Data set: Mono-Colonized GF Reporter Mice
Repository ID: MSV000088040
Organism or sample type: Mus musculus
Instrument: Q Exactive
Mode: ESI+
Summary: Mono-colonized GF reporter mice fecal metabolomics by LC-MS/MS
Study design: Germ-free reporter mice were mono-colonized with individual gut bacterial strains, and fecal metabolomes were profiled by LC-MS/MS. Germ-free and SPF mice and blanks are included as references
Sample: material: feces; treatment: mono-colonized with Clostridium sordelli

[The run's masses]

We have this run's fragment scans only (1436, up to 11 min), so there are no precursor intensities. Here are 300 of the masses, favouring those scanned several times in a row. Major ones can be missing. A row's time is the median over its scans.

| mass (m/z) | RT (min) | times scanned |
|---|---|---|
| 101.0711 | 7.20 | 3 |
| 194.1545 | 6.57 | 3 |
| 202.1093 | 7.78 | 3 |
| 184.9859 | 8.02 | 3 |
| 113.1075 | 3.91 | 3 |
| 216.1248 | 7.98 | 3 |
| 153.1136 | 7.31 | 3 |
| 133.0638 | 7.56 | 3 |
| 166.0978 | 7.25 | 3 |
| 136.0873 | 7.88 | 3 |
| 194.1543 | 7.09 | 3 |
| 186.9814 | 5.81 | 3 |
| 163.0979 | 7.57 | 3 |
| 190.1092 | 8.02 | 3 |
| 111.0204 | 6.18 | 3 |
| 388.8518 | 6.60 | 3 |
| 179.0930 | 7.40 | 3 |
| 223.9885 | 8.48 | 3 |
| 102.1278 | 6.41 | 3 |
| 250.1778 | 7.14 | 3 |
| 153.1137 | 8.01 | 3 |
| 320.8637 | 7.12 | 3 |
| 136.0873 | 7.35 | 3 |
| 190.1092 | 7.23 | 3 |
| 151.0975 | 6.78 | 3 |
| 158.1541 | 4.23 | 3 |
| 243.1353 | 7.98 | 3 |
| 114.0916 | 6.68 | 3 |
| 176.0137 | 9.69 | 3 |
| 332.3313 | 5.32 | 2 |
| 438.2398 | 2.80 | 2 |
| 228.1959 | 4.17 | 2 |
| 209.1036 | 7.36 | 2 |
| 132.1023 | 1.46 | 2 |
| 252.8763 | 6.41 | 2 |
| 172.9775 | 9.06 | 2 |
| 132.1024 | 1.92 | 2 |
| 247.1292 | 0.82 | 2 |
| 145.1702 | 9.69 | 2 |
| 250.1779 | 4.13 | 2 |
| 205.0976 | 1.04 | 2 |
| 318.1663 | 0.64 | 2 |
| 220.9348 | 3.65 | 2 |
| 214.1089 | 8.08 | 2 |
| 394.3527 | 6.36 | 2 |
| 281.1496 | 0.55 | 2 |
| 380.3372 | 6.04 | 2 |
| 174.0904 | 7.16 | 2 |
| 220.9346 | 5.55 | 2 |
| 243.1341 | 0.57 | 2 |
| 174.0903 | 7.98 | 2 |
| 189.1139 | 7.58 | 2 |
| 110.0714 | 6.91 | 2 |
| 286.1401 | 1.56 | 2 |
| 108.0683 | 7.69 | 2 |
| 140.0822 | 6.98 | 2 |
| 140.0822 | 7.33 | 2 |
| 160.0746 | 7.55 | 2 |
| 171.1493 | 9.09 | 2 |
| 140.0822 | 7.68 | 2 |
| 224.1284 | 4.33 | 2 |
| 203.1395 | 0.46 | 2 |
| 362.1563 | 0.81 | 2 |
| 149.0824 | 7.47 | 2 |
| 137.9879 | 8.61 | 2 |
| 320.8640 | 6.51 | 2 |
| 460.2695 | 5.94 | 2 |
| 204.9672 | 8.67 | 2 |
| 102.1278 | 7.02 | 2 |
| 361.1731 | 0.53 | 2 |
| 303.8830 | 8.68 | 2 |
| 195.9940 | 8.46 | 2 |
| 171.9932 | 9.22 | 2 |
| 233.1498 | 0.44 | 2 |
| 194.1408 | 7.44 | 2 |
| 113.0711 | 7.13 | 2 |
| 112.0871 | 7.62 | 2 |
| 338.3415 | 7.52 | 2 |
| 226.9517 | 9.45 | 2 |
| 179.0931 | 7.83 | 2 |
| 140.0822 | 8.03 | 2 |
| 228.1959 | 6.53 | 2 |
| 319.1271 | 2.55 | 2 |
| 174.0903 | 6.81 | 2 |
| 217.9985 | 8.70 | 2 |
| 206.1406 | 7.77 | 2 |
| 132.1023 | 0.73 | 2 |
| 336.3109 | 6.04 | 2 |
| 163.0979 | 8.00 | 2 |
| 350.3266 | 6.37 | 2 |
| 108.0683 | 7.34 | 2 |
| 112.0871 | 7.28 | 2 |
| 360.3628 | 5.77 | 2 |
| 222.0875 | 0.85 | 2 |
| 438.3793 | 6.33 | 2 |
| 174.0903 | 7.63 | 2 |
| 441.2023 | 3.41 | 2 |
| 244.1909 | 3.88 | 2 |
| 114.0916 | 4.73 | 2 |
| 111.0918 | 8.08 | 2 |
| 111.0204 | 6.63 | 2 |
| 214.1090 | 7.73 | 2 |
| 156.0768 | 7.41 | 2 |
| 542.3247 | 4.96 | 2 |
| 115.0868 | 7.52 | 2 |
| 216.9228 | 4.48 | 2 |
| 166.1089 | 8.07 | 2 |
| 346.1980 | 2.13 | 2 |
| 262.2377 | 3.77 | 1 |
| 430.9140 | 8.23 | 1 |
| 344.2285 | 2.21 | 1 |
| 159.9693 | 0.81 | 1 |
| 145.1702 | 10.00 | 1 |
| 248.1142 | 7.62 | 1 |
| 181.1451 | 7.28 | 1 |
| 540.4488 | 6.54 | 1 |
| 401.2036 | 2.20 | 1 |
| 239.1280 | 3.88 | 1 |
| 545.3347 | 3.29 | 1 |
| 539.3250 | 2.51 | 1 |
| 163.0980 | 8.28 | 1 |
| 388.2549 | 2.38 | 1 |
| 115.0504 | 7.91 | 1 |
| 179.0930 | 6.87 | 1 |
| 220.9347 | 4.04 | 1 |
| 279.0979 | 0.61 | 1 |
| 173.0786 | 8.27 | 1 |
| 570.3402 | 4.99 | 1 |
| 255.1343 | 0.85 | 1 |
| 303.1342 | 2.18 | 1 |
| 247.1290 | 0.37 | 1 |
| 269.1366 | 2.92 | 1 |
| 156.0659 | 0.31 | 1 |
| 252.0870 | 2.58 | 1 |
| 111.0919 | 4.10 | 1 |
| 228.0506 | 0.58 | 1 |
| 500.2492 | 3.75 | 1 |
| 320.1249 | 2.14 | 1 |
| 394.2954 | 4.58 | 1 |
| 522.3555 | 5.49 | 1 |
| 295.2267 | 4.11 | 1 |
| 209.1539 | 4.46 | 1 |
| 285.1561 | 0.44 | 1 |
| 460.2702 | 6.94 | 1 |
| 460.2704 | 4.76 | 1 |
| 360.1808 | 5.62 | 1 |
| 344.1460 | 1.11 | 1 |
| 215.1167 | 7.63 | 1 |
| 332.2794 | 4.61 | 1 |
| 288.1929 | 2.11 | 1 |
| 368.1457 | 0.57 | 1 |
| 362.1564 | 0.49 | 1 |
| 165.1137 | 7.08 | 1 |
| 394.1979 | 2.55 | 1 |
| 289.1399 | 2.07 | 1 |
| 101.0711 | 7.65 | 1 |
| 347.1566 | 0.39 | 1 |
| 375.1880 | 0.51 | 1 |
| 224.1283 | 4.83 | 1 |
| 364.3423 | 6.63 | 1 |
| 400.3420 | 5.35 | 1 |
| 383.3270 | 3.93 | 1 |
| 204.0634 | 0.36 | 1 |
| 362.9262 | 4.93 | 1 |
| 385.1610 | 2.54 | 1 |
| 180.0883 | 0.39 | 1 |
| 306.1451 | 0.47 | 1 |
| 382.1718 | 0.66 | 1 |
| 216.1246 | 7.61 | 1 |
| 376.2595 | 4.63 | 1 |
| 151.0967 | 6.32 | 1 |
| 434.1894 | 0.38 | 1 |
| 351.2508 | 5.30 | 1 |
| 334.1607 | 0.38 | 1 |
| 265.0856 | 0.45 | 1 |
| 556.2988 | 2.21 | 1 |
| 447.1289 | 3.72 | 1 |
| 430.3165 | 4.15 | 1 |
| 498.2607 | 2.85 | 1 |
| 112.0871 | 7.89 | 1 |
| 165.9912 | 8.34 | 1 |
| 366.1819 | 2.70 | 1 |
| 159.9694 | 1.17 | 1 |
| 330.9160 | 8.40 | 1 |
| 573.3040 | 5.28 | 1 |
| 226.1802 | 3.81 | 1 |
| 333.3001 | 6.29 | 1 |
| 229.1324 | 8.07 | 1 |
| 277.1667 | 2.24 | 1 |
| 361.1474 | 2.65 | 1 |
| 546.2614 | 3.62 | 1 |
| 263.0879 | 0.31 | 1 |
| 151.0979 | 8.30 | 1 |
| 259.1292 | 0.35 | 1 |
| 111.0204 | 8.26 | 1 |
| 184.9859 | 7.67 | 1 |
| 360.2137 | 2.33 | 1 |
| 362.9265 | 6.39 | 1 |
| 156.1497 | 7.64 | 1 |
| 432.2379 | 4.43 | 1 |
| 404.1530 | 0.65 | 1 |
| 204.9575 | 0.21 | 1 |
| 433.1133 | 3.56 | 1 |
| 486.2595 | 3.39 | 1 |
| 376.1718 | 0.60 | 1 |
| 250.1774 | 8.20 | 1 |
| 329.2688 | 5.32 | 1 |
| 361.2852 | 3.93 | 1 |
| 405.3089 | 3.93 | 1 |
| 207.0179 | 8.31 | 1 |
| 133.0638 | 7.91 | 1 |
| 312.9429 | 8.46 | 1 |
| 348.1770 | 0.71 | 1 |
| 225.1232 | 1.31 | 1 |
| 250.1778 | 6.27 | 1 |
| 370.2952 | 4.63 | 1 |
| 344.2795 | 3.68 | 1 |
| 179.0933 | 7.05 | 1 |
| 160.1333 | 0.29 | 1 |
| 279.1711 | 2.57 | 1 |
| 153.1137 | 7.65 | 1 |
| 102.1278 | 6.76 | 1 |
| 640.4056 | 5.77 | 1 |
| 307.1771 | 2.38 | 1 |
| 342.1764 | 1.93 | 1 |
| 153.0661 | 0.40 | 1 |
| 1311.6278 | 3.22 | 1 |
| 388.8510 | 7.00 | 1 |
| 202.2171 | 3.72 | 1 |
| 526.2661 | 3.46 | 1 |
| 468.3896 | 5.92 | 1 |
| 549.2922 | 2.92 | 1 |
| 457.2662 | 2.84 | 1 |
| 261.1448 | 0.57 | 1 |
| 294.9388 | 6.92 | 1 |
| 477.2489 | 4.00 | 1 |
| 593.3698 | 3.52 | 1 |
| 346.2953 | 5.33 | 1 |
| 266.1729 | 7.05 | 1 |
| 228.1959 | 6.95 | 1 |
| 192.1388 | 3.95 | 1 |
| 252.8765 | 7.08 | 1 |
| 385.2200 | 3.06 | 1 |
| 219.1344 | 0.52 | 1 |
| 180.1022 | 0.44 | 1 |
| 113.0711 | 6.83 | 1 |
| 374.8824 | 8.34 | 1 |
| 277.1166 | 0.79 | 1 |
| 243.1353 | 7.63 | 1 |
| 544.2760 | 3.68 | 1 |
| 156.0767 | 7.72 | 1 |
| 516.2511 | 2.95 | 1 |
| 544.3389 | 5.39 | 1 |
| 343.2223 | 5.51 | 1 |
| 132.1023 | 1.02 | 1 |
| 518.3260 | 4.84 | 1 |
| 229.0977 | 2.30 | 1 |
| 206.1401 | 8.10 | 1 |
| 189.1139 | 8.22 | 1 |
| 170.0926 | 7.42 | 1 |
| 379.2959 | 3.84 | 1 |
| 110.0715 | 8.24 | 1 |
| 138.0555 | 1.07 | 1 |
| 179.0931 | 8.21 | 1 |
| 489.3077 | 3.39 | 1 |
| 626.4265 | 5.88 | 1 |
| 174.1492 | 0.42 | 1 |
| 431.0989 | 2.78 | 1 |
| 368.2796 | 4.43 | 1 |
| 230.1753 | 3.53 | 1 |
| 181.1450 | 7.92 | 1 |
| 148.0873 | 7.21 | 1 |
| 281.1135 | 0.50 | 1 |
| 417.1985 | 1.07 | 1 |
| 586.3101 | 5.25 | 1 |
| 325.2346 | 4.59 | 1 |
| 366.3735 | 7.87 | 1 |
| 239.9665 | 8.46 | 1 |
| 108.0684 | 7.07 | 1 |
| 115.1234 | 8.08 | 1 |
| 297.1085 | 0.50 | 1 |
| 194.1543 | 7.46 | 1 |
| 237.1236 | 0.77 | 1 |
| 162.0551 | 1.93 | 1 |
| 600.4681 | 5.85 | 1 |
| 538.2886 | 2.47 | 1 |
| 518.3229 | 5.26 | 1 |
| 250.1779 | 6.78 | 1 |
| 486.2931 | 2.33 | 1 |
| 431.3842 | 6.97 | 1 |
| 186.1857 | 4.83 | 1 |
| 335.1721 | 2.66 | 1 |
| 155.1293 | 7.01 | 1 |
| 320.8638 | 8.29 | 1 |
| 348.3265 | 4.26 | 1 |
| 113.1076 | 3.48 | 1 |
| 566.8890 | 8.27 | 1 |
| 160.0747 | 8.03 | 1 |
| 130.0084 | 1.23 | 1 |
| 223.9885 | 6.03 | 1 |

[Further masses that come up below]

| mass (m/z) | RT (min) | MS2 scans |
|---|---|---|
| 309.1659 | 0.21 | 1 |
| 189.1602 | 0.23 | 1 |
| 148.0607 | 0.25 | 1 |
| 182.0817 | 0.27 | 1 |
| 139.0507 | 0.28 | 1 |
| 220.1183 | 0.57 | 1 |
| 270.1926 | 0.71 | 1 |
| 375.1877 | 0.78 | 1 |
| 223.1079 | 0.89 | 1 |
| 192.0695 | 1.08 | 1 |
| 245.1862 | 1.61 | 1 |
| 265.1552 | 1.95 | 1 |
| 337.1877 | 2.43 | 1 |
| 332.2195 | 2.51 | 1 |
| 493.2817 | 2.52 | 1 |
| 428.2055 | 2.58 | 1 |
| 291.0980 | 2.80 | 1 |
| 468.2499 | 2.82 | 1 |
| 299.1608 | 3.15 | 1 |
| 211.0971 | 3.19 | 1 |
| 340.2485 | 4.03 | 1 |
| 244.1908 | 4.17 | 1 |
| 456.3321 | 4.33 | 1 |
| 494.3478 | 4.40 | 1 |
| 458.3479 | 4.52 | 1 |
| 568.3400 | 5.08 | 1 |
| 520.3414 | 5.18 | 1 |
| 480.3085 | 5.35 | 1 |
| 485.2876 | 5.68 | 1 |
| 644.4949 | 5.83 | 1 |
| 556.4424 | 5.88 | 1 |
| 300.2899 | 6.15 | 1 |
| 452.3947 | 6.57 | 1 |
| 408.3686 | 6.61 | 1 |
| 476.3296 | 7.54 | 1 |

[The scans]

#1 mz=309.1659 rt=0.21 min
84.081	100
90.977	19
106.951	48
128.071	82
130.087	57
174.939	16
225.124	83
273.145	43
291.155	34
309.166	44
Neutral formula C12H24N2O7 ([M+H]+); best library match fructosyl-lysine, SMILES C(O)(CO)C(O)C(O)C(=O)CNCCCCC(N)C(=O)O. Class: Organic acids and derivatives > Carboxylic acids and derivatives.

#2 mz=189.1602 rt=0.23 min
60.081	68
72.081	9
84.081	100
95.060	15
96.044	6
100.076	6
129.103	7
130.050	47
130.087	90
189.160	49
Fragment formulas: 130.087 C6H12NO2+, 84.081 C5H10N+, 60.081 C3H10N+. Tentative: Nepsilon,nepsilon,nepsilon-trimethyllysine (C9H20N2O2, [M+H]+), C[N+](C)(C)CCCCC(N)C(=O)[O-], or a close isomer. Class: Carboxylic acids and derivatives.

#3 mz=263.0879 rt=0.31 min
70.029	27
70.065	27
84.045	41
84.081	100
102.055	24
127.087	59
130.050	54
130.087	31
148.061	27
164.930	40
[M+H]+ of C9H14N2O7; a weak lead is Asp-Glu, NC(CC(=O)O)C(=O)NC(CCC(=O)O)C(=O)O or something close to it.

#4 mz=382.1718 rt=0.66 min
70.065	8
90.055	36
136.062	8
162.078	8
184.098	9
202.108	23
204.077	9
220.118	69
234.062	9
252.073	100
Mass differences fit C6H10O5 to 220.118, C6H12O6 to 202.108. [M+H]+ of C15H27NO10; a weak lead is CC(C)(COC1OC(CO)C(O)C(O)C1O)C(O)C(=O)NCCC(=O)O or something close to it. Class: Fatty Acyls.

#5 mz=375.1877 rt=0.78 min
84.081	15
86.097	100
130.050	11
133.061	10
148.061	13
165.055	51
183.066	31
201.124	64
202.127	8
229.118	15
[M+H]+ of C15H26N4O7; a weak lead is Leu-Asn-Glu, CC(C)CC(N)C(=O)NC(CC(N)=O)C(=O)NC(CCC(=O)O)C(=O)O or something close to it.

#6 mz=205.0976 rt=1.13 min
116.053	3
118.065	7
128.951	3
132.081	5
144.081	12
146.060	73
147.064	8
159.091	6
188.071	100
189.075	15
Fragment formulas: 188.071 C11H10NO2+, 146.060 C9H8NO+. C11H12N2O2, seen as [M+H]+. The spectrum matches Tryptophan, C(N)(Cc1c[nH]c2ccccc12)C(=O)O (MSI level 2). Ambiguous: O=C(O)CNCc1c[nH]c2ccccc12 fits too. Compound class: Indoles and derivatives.

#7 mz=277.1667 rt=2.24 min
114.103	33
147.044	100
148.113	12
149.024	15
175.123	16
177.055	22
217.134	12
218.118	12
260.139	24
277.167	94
Mass differences fit NH3 to 260.139. Fragment formulas: 260.139 C14H18N3O2+, 175.123 C11H15N2+, 147.044 C9H7O2+, 114.103 C5H12N3+. Likely Coumaroyl agmatine, NC(N)=NCCCCNC(=O)C=Cc1ccc(O)cc1 or a close isomer (C14H20N4O2, [M+H]+). Class: Cinnamic acids and derivatives.
Structure candidates for C14H20N4O2 [M+H]+, most likely first: Coumaroyl agmatine, NC(N)=NCCCCNC(=O)C=Cc1ccc(O)cc1 (47%); none of these (53%)

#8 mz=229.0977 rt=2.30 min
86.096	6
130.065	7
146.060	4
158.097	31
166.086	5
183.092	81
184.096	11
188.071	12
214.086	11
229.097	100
Mass differences fit CH2O2 to 183.092. Tentatively CC1=NC(C(=O)O)Cc2c1[nH]c1ccccc21 (C13H12N2O2, [M+H]+).
Structure candidates for C13H12N2O2 [M+H]+, most likely first: CC1=NC(C(=O)O)Cc2c1[nH]c1ccccc21 (55%); none of these (45%)

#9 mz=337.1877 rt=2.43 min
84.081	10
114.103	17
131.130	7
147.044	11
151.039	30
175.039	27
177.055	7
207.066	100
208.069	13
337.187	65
Likely Sinapoylagmatine, COc1cc(C=CC(=O)NCCCCN=C(N)N)cc(OC)c1O or a close isomer (C16H24N4O4, [M+H]+).
Structure candidates for C16H24N4O4 [M+H]+, most likely first: Sinapoylagmatine, COc1cc(C=CC(=O)NCCCCN=C(N)N)cc(OC)c1O (42%); none of these (58%)

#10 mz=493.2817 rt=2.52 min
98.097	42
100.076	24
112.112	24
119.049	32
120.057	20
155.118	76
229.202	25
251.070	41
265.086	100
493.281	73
[M+H]+ of C28H36N4O4; a weak lead is O=C1C2c3cc(ccc3OC2c2ccc(O)cc2)C2CC(O)=NCCCN1CCCCNCCCN2 or something close to it. Class: 2-arylbenzofuran flavonoids.
Structure candidates for C28H36N4O4 [M+H]+, most likely first: O=C1C2c3cc(ccc3OC2c2ccc(O)cc2)C2CC(O)=NCCCN1CCCCNCCCN2 (35%); O=C1CC2NCCCNCCCCN(CCCN1)C(=O)C=Cc1ccc(O)c(c1)Oc1ccc2cc1 (12%); O=C1CC2NCCCNCCCCN(CCCN1)C(=O)C1c3c(cccc32)OC1c1ccc(O)cc1 (11%); O=C1CC2NCCCCNCCCN(CCCN1)C(=O)C1c3cc2ccc3OC1c1ccc(O)cc1 (6%); none of these (36%)

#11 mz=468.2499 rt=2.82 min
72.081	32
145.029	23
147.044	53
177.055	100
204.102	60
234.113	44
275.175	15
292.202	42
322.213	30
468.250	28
Assigned product ions: 204.102 C12H14NO2+, 177.055 C10H9O3+, 147.044 C9H7O2+. [M+H]+ of C26H33N3O5; a weak lead is COc1cc(C=CC(=O)NCCCCN(CCCN)C(=O)C=Cc2ccc(O)cc2)ccc1O or something close to it. Class: Cinnamic acids and derivatives.
Structure candidates for C26H33N3O5 [M+H]+, most likely first: COc1cc(C=CC(=O)NCCCCN(CCCN)C(=O)C=Cc2ccc(O)cc2)ccc1O (12%); COc1cc(C=CC(=O)NCCCCNCCCNC(=O)C=Cc2ccc(O)cc2)ccc1O (11%); COc1cc(C=CC(=O)N(CCCCN)CCCNC(=O)C=Cc2ccc(O)cc2)ccc1O (10%); COc1cc(C=CC(=O)NCCCNCCCCNC(=O)C=Cc2ccc(O)cc2)ccc1O (5%); none of these (62%)

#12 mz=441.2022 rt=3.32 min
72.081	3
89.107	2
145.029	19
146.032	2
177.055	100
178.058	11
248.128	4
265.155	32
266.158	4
Diferuloyl putrescine, C24H28N2O6, [M+H]+, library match (level 2). SMILES COc1cc(C=CC(=O)NCCCCNC(=O)C=Cc2ccc(O)c(OC)c2)ccc1O

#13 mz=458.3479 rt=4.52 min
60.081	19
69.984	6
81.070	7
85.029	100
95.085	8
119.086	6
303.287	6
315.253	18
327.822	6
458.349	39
Fragments are those of a acylcarnitine. Mass fits CAR 18:1;O2, C25H47NO6, as [M+H]+. Only the carbons, unsaturation and extra oxygens of the chain are known.

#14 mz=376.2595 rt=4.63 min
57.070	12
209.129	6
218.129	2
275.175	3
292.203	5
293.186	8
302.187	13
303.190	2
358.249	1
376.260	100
Mass differences fit H2O to 358.249. Assigned ions: 302.187 C17H24N3O2+, 293.186 C16H25N2O3+, 57.070 C4H9+. Likely CC(C)(C)C(=O)Nc1cc(NC(=O)C(C)(C)C)cc(NC(=O)C(C)(C)C)c1 (C21H33N3O3, [M+H]+). Class: Benzene and substituted derivatives.
Structure candidates for C21H33N3O3 [M+H]+, most likely first: CC(C)(C)C(=O)Nc1cc(NC(=O)C(C)(C)C)cc(NC(=O)C(C)(C)C)c1 (76%); none of these (24%)

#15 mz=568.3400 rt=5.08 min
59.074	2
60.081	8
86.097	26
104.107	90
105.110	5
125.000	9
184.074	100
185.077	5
[M+H]+ of LPC 22:6, C30H50NO7P (rule-based lipid annotation). The chain is known only by its carbons and double bonds.

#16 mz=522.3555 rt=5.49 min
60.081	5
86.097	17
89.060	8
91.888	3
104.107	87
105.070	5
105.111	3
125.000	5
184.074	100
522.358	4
Assigned ions: 184.074 C5H15NO4P+, 125.000 C2H6O4P+, 105.070 C8H9+, 104.107 C5H14NO+, 86.097 C5H12N+, 60.081 C3H10N+. Fragments are those of a lysophosphatidylcholine. Mass fits LPC 18:1, C26H52NO7P, as [M+H]+.

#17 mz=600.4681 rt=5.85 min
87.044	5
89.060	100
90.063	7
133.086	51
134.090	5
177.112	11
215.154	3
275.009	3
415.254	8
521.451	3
Peaks explained: 415.254 C18H39O10+, 177.112 C8H17O4+, 133.086 C6H13O3+, 89.060 C4H9O2+, 87.044 C4H7O2+. Likely Polidocanol, CCCCCCCCCCCCOCCOCCOCCOCCOCCOCCOCCOCCOCCO or a close isomer (C30H62O10, [M+NH4]+). Class: Organooxygen compounds.

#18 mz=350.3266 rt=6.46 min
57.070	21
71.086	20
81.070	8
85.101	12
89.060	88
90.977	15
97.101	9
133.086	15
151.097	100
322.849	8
[M+NH4]+ of C19H40O4; a weak lead is 2-[2-(2-tridecoxyethoxy)ethoxy]ethanol, CCCCCCCCCCCCCOCCOCCOCCO or something close to it. Class: Organooxygen compounds.

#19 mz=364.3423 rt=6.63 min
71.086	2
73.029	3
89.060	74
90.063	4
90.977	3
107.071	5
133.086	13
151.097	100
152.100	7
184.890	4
Peaks explained: 151.097 C6H15O4+, 107.071 C4H11O3+. [M+NH4]+ of C20H42O4; a weak lead is 2-[2-(2-tetradecoxyethoxy)ethoxy]ethanol, CCCCCCCCCCCCCCOCCOCCOCCO or something close to it. Class: Organooxygen compounds.

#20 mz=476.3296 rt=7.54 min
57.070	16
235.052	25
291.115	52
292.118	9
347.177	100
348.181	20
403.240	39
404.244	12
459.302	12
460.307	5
Mass differences fit NH3 to 459.302. Tentatively bis(2,4-ditert-butylphenyl) hydrogen phosphite, CC(C)(C)c1ccc(OP(O)Oc2ccc(C(C)(C)C)cc2C(C)(C)C)c(C(C)(C)C)c1 (C28H43O3P, [M+NH4]+). Class: Benzene and substituted derivatives.
Structure candidates for C28H43O3P [M+NH4]+, most likely first: bis(2,4-ditert-butylphenyl) hydrogen phosphite, CC(C)(C)c1ccc(OP(O)Oc2ccc(C(C)(C)C)cc2C(C)(C)C)c(C(C)(C)C)c1 (58%); none of these (42%)

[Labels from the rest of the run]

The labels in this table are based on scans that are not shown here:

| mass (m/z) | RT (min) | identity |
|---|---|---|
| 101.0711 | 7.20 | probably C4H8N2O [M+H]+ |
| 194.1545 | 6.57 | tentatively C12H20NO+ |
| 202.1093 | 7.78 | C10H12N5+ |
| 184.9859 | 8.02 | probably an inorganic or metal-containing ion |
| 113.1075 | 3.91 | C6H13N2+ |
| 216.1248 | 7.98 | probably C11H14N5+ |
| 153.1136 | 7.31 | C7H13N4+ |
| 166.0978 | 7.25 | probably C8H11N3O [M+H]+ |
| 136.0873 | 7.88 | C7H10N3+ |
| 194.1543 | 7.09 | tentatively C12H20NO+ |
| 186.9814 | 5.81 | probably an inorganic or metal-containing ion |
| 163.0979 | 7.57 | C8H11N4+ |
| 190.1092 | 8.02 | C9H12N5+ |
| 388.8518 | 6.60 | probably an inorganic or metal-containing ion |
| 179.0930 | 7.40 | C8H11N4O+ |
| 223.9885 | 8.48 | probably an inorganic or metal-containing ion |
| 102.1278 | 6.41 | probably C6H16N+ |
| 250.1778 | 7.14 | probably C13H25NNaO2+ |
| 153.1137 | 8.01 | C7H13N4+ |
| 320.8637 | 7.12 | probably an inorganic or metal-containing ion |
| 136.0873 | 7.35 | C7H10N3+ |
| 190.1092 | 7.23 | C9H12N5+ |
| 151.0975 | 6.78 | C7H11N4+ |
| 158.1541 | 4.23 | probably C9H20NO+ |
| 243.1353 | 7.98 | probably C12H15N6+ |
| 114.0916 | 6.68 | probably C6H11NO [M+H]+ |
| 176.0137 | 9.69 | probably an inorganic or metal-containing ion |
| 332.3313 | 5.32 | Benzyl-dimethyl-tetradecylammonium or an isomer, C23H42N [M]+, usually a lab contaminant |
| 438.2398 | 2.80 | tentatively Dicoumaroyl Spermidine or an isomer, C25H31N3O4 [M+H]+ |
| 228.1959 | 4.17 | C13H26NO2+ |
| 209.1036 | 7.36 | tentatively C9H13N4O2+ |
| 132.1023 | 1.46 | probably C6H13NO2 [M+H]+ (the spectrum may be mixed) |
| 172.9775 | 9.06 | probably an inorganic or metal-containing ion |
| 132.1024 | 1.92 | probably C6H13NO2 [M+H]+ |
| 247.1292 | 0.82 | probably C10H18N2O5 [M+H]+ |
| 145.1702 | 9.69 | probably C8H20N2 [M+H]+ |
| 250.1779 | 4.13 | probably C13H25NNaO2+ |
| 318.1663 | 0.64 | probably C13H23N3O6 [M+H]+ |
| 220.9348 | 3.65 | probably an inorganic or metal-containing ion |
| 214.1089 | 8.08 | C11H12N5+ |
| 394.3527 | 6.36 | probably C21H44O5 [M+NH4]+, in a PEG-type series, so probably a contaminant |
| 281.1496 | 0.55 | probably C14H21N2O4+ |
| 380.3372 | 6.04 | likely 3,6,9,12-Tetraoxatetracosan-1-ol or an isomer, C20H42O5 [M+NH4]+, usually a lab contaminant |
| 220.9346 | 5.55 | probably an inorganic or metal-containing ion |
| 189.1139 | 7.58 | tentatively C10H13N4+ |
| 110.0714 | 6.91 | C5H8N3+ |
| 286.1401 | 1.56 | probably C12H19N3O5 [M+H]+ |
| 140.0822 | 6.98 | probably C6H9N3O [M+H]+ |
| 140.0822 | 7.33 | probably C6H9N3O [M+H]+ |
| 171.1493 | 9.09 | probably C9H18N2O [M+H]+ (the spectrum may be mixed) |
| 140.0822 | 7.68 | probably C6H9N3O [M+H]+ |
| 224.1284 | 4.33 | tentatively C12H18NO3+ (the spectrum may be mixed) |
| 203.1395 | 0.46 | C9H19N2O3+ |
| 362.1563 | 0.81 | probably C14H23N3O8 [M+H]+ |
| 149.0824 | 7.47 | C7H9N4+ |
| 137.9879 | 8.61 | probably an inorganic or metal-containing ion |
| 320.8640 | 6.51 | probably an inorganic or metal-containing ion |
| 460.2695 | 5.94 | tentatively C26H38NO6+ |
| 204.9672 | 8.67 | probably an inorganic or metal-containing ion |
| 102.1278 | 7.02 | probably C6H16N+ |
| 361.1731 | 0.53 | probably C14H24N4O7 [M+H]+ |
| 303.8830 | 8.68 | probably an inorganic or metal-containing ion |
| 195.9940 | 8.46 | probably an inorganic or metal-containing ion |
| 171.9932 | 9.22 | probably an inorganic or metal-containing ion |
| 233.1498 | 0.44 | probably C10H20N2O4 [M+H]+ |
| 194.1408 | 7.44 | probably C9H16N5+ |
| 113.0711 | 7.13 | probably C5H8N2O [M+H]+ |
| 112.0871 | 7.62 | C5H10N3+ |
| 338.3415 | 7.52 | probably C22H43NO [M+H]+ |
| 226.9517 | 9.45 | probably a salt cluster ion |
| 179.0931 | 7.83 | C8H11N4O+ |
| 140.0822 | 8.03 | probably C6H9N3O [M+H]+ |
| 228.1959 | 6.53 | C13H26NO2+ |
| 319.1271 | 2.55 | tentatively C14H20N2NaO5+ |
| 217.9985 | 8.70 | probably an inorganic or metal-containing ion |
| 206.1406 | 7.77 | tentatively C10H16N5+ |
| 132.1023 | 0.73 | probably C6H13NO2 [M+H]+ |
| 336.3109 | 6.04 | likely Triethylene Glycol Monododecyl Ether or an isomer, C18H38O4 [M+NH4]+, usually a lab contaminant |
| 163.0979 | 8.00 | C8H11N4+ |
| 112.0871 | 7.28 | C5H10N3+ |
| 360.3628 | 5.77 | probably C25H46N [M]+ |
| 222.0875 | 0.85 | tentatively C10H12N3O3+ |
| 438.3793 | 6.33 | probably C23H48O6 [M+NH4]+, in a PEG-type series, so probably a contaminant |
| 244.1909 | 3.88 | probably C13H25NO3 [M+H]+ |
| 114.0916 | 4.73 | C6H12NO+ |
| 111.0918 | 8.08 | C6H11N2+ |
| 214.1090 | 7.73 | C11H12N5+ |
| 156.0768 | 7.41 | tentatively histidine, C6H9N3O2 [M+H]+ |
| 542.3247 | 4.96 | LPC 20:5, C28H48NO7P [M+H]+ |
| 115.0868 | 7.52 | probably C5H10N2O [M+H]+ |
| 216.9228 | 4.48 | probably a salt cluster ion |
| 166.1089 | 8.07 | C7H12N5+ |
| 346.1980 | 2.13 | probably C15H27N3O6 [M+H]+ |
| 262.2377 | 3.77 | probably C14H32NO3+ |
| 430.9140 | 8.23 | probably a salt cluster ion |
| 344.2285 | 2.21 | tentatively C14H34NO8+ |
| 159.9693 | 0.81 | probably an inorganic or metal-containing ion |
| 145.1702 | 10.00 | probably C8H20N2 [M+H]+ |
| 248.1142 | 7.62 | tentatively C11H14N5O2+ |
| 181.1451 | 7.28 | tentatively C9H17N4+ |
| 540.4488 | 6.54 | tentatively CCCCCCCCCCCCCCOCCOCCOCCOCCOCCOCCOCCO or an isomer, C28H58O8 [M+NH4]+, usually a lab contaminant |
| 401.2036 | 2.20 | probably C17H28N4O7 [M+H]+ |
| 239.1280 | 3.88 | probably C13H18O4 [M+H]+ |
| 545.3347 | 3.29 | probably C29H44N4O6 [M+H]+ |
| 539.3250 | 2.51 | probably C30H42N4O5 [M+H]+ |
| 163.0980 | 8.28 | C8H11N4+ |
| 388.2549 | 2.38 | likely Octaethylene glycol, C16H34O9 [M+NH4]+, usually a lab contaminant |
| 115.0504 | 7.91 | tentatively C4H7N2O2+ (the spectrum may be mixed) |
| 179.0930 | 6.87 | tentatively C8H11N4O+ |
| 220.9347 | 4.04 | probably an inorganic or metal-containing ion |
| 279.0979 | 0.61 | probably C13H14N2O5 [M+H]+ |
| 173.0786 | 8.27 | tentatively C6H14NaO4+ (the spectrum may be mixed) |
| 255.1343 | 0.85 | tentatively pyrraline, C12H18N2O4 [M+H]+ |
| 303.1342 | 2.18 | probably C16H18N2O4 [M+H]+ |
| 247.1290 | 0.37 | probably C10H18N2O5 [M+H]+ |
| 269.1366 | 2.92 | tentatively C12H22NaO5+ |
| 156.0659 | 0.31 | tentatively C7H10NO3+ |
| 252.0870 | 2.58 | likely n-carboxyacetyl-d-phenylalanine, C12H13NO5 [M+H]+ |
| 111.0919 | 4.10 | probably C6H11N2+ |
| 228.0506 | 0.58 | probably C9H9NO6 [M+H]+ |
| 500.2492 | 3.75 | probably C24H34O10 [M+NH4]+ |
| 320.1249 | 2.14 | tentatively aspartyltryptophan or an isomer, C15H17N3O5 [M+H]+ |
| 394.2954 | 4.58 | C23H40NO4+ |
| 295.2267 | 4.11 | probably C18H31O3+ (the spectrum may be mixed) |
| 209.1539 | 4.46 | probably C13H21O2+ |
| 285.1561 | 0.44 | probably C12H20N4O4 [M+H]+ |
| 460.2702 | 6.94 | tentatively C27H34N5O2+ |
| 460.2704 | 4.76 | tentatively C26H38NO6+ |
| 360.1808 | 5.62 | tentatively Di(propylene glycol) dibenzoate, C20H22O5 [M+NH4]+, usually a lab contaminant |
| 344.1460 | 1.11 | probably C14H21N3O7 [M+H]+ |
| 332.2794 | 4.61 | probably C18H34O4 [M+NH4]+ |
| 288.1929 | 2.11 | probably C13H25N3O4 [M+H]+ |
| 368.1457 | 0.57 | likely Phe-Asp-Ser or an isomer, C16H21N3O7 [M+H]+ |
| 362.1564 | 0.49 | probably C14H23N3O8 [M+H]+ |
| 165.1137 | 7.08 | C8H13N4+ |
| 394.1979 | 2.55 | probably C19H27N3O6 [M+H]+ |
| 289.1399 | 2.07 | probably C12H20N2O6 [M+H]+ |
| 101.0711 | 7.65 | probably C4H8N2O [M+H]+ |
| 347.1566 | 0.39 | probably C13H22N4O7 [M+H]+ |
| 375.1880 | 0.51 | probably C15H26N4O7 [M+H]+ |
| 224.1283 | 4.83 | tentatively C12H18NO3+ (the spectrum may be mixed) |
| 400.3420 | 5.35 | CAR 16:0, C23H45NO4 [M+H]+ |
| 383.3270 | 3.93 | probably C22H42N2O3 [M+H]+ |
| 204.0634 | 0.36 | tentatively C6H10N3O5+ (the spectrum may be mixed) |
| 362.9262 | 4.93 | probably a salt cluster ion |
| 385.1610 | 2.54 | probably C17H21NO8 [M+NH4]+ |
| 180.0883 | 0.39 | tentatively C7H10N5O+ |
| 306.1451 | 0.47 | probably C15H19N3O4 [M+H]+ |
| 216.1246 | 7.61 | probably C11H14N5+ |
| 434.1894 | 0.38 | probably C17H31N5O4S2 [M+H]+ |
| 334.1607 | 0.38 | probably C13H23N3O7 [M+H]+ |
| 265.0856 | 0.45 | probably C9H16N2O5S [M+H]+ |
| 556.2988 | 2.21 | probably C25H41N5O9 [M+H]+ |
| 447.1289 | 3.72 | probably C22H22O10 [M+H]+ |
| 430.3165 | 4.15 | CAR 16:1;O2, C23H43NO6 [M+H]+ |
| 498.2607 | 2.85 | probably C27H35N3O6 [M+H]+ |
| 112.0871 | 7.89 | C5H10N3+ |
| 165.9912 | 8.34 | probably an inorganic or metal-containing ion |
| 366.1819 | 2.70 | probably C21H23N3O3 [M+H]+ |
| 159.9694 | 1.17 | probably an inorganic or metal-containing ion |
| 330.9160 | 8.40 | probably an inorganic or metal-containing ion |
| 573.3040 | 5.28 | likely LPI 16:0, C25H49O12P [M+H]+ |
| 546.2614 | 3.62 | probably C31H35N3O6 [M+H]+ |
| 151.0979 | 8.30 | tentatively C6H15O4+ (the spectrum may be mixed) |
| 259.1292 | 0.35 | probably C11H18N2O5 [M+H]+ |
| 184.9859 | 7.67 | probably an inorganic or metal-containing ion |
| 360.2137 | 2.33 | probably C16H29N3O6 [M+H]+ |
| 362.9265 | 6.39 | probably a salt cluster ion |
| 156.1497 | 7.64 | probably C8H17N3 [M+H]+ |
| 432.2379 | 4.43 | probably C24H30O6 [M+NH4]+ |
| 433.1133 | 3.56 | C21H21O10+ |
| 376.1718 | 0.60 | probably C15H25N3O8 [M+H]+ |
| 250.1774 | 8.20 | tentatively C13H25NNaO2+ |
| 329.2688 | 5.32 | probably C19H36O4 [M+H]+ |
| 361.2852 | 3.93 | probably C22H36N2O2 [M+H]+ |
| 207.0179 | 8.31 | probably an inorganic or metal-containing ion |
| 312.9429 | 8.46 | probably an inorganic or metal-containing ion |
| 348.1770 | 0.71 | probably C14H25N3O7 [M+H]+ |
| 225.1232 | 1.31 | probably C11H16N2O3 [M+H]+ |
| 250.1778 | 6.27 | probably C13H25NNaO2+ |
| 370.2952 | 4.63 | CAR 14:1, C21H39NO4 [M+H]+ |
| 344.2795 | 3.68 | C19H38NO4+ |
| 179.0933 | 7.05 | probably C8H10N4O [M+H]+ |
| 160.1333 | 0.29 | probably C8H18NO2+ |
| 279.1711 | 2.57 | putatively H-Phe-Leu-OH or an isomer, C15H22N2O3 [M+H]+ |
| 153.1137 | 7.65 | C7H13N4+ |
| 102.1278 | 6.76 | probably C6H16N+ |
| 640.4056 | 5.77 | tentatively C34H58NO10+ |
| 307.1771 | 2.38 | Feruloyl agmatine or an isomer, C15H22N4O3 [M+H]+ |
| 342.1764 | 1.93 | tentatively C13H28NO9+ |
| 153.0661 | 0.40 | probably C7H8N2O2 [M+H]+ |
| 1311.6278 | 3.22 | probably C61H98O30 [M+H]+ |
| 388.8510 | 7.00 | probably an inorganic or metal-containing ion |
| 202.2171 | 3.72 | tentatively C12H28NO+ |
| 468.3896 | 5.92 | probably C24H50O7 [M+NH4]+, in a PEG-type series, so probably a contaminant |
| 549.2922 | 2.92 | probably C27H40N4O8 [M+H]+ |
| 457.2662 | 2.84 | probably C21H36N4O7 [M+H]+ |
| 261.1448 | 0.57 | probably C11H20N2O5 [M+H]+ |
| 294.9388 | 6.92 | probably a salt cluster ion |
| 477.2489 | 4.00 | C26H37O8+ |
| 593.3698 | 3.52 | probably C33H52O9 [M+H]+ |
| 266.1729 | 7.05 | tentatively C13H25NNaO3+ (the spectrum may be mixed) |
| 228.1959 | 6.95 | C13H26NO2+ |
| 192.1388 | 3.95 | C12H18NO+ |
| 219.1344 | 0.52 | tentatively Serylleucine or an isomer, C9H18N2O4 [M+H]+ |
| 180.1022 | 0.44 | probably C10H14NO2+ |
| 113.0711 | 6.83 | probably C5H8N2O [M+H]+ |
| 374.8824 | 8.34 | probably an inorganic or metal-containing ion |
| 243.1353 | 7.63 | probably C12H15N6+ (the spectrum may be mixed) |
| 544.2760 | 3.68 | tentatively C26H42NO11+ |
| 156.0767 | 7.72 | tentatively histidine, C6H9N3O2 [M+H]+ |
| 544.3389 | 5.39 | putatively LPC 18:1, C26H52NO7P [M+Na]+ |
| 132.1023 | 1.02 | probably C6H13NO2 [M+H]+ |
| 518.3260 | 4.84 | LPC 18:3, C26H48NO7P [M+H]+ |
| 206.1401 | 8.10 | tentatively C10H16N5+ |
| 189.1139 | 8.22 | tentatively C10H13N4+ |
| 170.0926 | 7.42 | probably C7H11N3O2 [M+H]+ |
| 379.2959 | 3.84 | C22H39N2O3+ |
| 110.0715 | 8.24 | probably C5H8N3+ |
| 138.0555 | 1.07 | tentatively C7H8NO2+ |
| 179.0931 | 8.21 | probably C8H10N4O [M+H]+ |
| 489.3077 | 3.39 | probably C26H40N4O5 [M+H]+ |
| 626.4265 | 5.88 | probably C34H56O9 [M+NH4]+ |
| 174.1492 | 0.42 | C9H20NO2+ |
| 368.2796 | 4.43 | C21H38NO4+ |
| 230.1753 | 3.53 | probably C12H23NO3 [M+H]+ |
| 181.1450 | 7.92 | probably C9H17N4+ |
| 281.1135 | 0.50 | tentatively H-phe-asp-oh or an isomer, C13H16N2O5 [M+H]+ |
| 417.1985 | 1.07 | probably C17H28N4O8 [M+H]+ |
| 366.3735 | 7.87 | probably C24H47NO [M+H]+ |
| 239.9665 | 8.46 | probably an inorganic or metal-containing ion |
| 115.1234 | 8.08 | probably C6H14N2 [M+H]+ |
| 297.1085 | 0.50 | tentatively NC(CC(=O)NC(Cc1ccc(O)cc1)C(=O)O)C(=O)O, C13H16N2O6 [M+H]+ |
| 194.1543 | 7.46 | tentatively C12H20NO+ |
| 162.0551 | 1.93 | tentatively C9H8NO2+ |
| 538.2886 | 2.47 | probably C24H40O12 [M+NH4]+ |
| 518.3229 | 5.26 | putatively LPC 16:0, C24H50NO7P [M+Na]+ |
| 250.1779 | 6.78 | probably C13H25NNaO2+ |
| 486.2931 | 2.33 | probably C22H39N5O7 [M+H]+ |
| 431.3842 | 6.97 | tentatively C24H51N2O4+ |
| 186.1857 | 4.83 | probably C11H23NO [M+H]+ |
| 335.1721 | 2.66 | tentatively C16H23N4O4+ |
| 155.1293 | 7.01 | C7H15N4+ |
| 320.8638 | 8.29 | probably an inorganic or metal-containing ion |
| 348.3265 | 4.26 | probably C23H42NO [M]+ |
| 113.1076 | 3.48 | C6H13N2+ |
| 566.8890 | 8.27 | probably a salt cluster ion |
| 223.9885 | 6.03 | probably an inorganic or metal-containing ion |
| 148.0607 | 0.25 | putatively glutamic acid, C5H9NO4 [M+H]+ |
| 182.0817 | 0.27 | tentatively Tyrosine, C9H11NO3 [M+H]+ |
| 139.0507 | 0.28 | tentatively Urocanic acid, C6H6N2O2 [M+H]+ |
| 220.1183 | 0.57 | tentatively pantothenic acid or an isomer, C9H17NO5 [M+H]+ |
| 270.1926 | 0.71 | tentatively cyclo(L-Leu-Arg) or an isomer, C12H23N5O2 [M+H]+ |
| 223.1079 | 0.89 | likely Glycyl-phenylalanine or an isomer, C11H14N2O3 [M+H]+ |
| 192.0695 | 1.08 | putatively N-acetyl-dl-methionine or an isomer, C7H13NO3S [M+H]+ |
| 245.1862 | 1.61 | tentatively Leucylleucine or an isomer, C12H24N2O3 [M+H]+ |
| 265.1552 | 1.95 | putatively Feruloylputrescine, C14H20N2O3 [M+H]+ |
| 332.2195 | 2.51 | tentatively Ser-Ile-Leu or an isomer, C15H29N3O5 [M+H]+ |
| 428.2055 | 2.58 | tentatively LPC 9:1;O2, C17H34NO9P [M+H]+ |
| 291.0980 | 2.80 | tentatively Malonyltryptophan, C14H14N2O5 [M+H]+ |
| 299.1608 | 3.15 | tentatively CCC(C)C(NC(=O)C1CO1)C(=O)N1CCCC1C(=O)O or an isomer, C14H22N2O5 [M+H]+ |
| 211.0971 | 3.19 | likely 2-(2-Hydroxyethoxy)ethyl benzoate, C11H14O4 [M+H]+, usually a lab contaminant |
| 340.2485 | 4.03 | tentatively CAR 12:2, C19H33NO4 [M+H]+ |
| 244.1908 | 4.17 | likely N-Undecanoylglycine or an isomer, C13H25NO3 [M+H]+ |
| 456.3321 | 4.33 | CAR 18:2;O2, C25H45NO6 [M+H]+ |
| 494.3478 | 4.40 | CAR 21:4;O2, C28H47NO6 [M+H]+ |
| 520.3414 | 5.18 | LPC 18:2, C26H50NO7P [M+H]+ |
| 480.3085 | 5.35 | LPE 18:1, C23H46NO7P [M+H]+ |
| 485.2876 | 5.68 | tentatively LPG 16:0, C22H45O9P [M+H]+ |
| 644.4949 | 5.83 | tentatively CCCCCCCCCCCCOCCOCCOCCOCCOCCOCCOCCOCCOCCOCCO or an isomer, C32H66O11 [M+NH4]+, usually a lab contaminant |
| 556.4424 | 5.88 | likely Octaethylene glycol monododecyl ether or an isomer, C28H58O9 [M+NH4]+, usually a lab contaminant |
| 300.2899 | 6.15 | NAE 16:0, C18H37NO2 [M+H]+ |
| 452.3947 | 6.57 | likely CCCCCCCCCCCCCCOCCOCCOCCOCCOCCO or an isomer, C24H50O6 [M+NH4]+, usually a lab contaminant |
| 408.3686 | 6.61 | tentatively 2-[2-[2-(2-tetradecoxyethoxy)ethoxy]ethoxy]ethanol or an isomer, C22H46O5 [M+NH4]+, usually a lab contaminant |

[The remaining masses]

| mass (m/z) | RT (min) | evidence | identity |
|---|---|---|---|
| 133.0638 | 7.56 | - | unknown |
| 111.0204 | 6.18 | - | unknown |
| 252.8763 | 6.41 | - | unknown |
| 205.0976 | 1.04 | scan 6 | putatively Tryptophan or an isomer, C11H12N2O2 [M+H]+ |
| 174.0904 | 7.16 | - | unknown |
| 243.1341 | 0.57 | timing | probably [M+H-H2O]+ of the molecule that gives 261.1448 (C11H20N2O5) |
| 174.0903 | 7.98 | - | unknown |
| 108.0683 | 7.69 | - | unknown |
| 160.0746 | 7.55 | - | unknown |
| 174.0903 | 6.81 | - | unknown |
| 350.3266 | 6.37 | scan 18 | tentatively 2-[2-(2-tridecoxyethoxy)ethoxy]ethanol or an isomer, C19H40O4 [M+NH4]+, usually a lab contaminant |
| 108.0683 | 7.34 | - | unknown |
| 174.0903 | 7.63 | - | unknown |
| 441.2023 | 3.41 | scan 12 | putatively Diferuloyl putrescine, C24H28N2O6 [M+H]+ |
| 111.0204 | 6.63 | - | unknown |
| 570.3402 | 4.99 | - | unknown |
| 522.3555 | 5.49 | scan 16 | LPC 18:1, C26H52NO7P [M+H]+ |
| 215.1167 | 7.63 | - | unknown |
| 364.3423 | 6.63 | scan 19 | tentatively 2-[2-(2-tetradecoxyethoxy)ethoxy]ethanol or an isomer, C20H42O4 [M+NH4]+, usually a lab contaminant |
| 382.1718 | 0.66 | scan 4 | tentatively CC(C)(COC1OC(CO)C(O)C(O)C1O)C(O)C(=O)NCCC(=O)O or an isomer, C15H27NO10 [M+H]+ |
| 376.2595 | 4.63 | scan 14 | likely CC(C)(C)C(=O)Nc1cc(NC(=O)C(C)(C)C)cc(NC(=O)C(C)(C)C)c1, C21H33N3O3 [M+H]+, usually a lab contaminant |
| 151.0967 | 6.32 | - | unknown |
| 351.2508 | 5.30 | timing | probably [M+Na]+ of the molecule that gives 329.2688 (C19H36O4) |
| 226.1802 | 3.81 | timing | probably [M+H-H2O]+ of the molecule that gives 244.1909 (C13H25NO3) |
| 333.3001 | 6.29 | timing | probably [M+H]+ of the molecule that gives 350.3266 (tentatively 2-[2-(2-tridecoxyethoxy)ethoxy]ethanol or an isomer), usually a lab contaminant |
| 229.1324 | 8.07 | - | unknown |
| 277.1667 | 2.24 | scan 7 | likely Coumaroyl agmatine or an isomer, C14H20N4O2 [M+H]+ |
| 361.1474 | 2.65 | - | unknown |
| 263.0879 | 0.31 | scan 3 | tentatively Asp-Glu or an isomer, C9H14N2O7 [M+H]+ |
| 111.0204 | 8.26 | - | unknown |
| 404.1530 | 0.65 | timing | probably [M+Na]+ of the molecule that gives 382.1718 (C15H27NO10) |
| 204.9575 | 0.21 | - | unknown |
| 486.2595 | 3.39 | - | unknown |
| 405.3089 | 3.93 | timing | probably [M+Na]+ of the molecule that gives 383.3270 (C22H42N2O3) |
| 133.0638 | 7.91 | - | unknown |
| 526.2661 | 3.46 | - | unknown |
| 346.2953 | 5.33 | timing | probably [M+NH4]+ of the molecule that gives 329.2688 (C19H36O4) |
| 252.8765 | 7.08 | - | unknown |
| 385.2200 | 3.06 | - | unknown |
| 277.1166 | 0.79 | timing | probably [M+Na]+ of the molecule that gives 255.1343 (tentatively pyrraline) |
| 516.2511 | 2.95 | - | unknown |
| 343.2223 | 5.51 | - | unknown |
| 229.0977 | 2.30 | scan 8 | tentatively CC1=NC(C(=O)O)Cc2c1[nH]c1ccccc21, C13H12N2O2 [M+H]+ |
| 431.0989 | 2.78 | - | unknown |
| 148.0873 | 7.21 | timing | probably [M+H-H2O]+ of the molecule that gives 166.0978 (C8H11N3O) |
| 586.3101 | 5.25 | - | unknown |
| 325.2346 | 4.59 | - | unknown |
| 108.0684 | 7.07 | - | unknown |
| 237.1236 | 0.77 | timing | probably [M+H-H2O]+ of the molecule that gives 255.1343 (tentatively pyrraline) |
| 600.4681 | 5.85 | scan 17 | likely Polidocanol or an isomer, C30H62O10 [M+NH4]+, usually a lab contaminant |
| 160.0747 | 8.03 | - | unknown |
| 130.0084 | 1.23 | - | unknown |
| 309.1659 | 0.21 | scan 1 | putatively fructosyl-lysine, C12H24N2O7 [M+H]+ |
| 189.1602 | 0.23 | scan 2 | tentatively Nepsilon,nepsilon,nepsilon-trimethyllysine or an isomer, C9H20N2O2 [M+H]+ |
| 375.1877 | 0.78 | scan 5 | tentatively Leu-Asn-Glu or an isomer, C15H26N4O7 [M+H]+ |
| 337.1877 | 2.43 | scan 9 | likely Sinapoylagmatine or an isomer, C16H24N4O4 [M+H]+ |
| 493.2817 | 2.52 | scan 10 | tentatively O=C1C2c3cc(ccc3OC2c2ccc(O)cc2)C2CC(O)=NCCCN1CCCCNCCCN2 or an isomer, C28H36N4O4 [M+H]+ |
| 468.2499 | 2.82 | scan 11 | tentatively COc1cc(C=CC(=O)NCCCCN(CCCN)C(=O)C=Cc2ccc(O)cc2)ccc1O or an isomer, C26H33N3O5 [M+H]+ |
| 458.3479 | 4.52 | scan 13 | CAR 18:1;O2, C25H47NO6 [M+H]+ |
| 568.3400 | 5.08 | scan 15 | LPC 22:6, C30H50NO7P [M+H]+ |
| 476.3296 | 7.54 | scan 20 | tentatively bis(2,4-ditert-butylphenyl) hydrogen phosphite, C28H43O3P [M+NH4]+, usually a lab contaminant |

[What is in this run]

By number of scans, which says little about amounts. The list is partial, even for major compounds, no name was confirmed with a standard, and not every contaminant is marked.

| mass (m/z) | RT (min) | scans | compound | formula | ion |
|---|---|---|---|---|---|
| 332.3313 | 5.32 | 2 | Benzyl-dimethyl-tetradecylammonium or an isomer, usually a lab contaminant | C23H42N | [M]+ |
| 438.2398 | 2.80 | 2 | tentatively Dicoumaroyl Spermidine or an isomer | C25H31N3O4 | [M+H]+ |
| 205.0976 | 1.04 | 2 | putatively Tryptophan or an isomer | C11H12N2O2 | [M+H]+ |
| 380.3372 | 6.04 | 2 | likely 3,6,9,12-Tetraoxatetracosan-1-ol or an isomer, usually a lab contaminant | C20H42O5 | [M+NH4]+ |
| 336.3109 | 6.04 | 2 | likely Triethylene Glycol Monododecyl Ether or an isomer, usually a lab contaminant | C18H38O4 | [M+NH4]+ |
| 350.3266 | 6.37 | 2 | tentatively 2-[2-(2-tridecoxyethoxy)ethoxy]ethanol or an isomer, usually a lab contaminant | C19H40O4 | [M+NH4]+ |
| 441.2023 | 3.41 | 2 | putatively Diferuloyl putrescine | C24H28N2O6 | [M+H]+ |
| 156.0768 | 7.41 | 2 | tentatively histidine | C6H9N3O2 | [M+H]+ |
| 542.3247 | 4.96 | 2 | LPC 20:5 | C28H48NO7P | [M+H]+ |
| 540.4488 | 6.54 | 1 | tentatively CCCCCCCCCCCCCCOCCOCCOCCOCCOCCOCCOCCO or an isomer, usually a lab contaminant | C28H58O8 | [M+NH4]+ |
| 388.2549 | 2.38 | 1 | likely Octaethylene glycol, usually a lab contaminant | C16H34O9 | [M+NH4]+ |
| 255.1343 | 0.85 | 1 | tentatively pyrraline | C12H18N2O4 | [M+H]+ |
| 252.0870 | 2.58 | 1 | likely n-carboxyacetyl-d-phenylalanine | C12H13NO5 | [M+H]+ |
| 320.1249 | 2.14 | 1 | tentatively aspartyltryptophan or an isomer | C15H17N3O5 | [M+H]+ |
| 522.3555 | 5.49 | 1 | LPC 18:1 | C26H52NO7P | [M+H]+ |
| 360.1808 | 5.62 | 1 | tentatively Di(propylene glycol) dibenzoate, usually a lab contaminant | C20H22O5 | [M+NH4]+ |
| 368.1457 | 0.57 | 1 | likely Phe-Asp-Ser or an isomer | C16H21N3O7 | [M+H]+ |
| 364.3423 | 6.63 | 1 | tentatively 2-[2-(2-tetradecoxyethoxy)ethoxy]ethanol or an isomer, usually a lab contaminant | C20H42O4 | [M+NH4]+ |
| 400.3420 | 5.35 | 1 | CAR 16:0 | C23H45NO4 | [M+H]+ |
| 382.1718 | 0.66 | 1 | tentatively CC(C)(COC1OC(CO)C(O)C(O)C1O)C(O)C(=O)NCCC(=O)O or an isomer | C15H27NO10 | [M+H]+ |
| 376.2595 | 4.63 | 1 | likely CC(C)(C)C(=O)Nc1cc(NC(=O)C(C)(C)C)cc(NC(=O)C(C)(C)C)c1, usually a lab contaminant | C21H33N3O3 | [M+H]+ |
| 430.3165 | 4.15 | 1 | CAR 16:1;O2 | C23H43NO6 | [M+H]+ |
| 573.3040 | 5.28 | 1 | likely LPI 16:0 | C25H49O12P | [M+H]+ |
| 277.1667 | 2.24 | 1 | likely Coumaroyl agmatine or an isomer | C14H20N4O2 | [M+H]+ |
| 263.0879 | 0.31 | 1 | tentatively Asp-Glu or an isomer | C9H14N2O7 | [M+H]+ |
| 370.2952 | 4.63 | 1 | CAR 14:1 | C21H39NO4 | [M+H]+ |
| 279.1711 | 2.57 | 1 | putatively H-Phe-Leu-OH or an isomer | C15H22N2O3 | [M+H]+ |
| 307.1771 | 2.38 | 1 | Feruloyl agmatine or an isomer | C15H22N4O3 | [M+H]+ |
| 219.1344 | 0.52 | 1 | tentatively Serylleucine or an isomer | C9H18N2O4 | [M+H]+ |
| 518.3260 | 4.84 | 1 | LPC 18:3 | C26H48NO7P | [M+H]+ |
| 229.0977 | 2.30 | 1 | tentatively CC1=NC(C(=O)O)Cc2c1[nH]c1ccccc21 | C13H12N2O2 | [M+H]+ |
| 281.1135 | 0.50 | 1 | tentatively H-phe-asp-oh or an isomer | C13H16N2O5 | [M+H]+ |
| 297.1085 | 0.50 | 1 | tentatively NC(CC(=O)NC(Cc1ccc(O)cc1)C(=O)O)C(=O)O | C13H16N2O6 | [M+H]+ |
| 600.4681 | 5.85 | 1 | likely Polidocanol or an isomer, usually a lab contaminant | C30H62O10 | [M+NH4]+ |
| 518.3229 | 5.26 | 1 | putatively LPC 16:0 | C24H50NO7P | [M+Na]+ |
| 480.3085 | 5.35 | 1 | LPE 18:1 | C23H46NO7P | [M+H]+ |
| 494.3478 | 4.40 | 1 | CAR 21:4;O2 | C28H47NO6 | [M+H]+ |
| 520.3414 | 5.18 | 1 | LPC 18:2 | C26H50NO7P | [M+H]+ |
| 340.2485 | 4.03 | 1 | tentatively CAR 12:2 | C19H33NO4 | [M+H]+ |
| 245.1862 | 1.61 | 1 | tentatively Leucylleucine or an isomer | C12H24N2O3 | [M+H]+ |
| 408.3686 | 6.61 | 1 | tentatively 2-[2-[2-(2-tetradecoxyethoxy)ethoxy]ethoxy]ethanol or an isomer, usually a lab contaminant | C22H46O5 | [M+NH4]+ |
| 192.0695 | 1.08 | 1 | putatively N-acetyl-dl-methionine or an isomer | C7H13NO3S | [M+H]+ |
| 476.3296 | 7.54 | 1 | tentatively bis(2,4-ditert-butylphenyl) hydrogen phosphite, usually a lab contaminant | C28H43O3P | [M+NH4]+ |
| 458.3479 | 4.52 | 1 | CAR 18:1;O2 | C25H47NO6 | [M+H]+ |
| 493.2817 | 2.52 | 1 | tentatively O=C1C2c3cc(ccc3OC2c2ccc(O)cc2)C2CC(O)=NCCCN1CCCCNCCCN2 or an isomer | C28H36N4O4 | [M+H]+ |
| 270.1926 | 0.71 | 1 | tentatively cyclo(L-Leu-Arg) or an isomer | C12H23N5O2 | [M+H]+ |
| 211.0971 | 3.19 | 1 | likely 2-(2-Hydroxyethoxy)ethyl benzoate, usually a lab contaminant | C11H14O4 | [M+H]+ |
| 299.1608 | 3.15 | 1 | tentatively CCC(C)C(NC(=O)C1CO1)C(=O)N1CCCC1C(=O)O or an isomer | C14H22N2O5 | [M+H]+ |
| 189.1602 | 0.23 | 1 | tentatively Nepsilon,nepsilon,nepsilon-trimethyllysine or an isomer | C9H20N2O2 | [M+H]+ |
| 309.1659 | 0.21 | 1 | putatively fructosyl-lysine | C12H24N2O7 | [M+H]+ |
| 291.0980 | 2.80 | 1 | tentatively Malonyltryptophan | C14H14N2O5 | [M+H]+ |
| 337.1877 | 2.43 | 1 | likely Sinapoylagmatine or an isomer | C16H24N4O4 | [M+H]+ |
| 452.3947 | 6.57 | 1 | likely CCCCCCCCCCCCCCOCCOCCOCCOCCOCCO or an isomer, usually a lab contaminant | C24H50O6 | [M+NH4]+ |
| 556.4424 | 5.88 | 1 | likely Octaethylene glycol monododecyl ether or an isomer, usually a lab contaminant | C28H58O9 | [M+NH4]+ |
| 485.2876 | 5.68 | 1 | tentatively LPG 16:0 | C22H45O9P | [M+H]+ |
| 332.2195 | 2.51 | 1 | tentatively Ser-Ile-Leu or an isomer | C15H29N3O5 | [M+H]+ |
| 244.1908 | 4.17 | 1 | likely N-Undecanoylglycine or an isomer | C13H25NO3 | [M+H]+ |
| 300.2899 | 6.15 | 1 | NAE 16:0 | C18H37NO2 | [M+H]+ |
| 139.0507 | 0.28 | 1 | tentatively Urocanic acid | C6H6N2O2 | [M+H]+ |
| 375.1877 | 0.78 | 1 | tentatively Leu-Asn-Glu or an isomer | C15H26N4O7 | [M+H]+ |
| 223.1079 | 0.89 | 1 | likely Glycyl-phenylalanine or an isomer | C11H14N2O3 | [M+H]+ |
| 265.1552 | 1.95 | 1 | putatively Feruloylputrescine | C14H20N2O3 | [M+H]+ |
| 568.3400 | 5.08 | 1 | LPC 22:6 | C30H50NO7P | [M+H]+ |
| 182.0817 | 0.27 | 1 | tentatively Tyrosine | C9H11NO3 | [M+H]+ |
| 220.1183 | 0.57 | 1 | tentatively pantothenic acid or an isomer | C9H17NO5 | [M+H]+ |
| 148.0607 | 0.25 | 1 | putatively glutamic acid | C5H9NO4 | [M+H]+ |
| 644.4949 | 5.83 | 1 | tentatively CCCCCCCCCCCCOCCOCCOCCOCCOCCOCCOCCOCCOCCOCCO or an isomer, usually a lab contaminant | C32H66O11 | [M+NH4]+ |
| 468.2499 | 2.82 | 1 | tentatively COc1cc(C=CC(=O)NCCCCN(CCCN)C(=O)C=Cc2ccc(O)cc2)ccc1O or an isomer | C26H33N3O5 | [M+H]+ |
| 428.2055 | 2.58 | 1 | tentatively LPC 9:1;O2 | C17H34NO9P | [M+H]+ |
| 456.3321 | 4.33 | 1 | CAR 18:2;O2 | C25H45NO6 | [M+H]+ |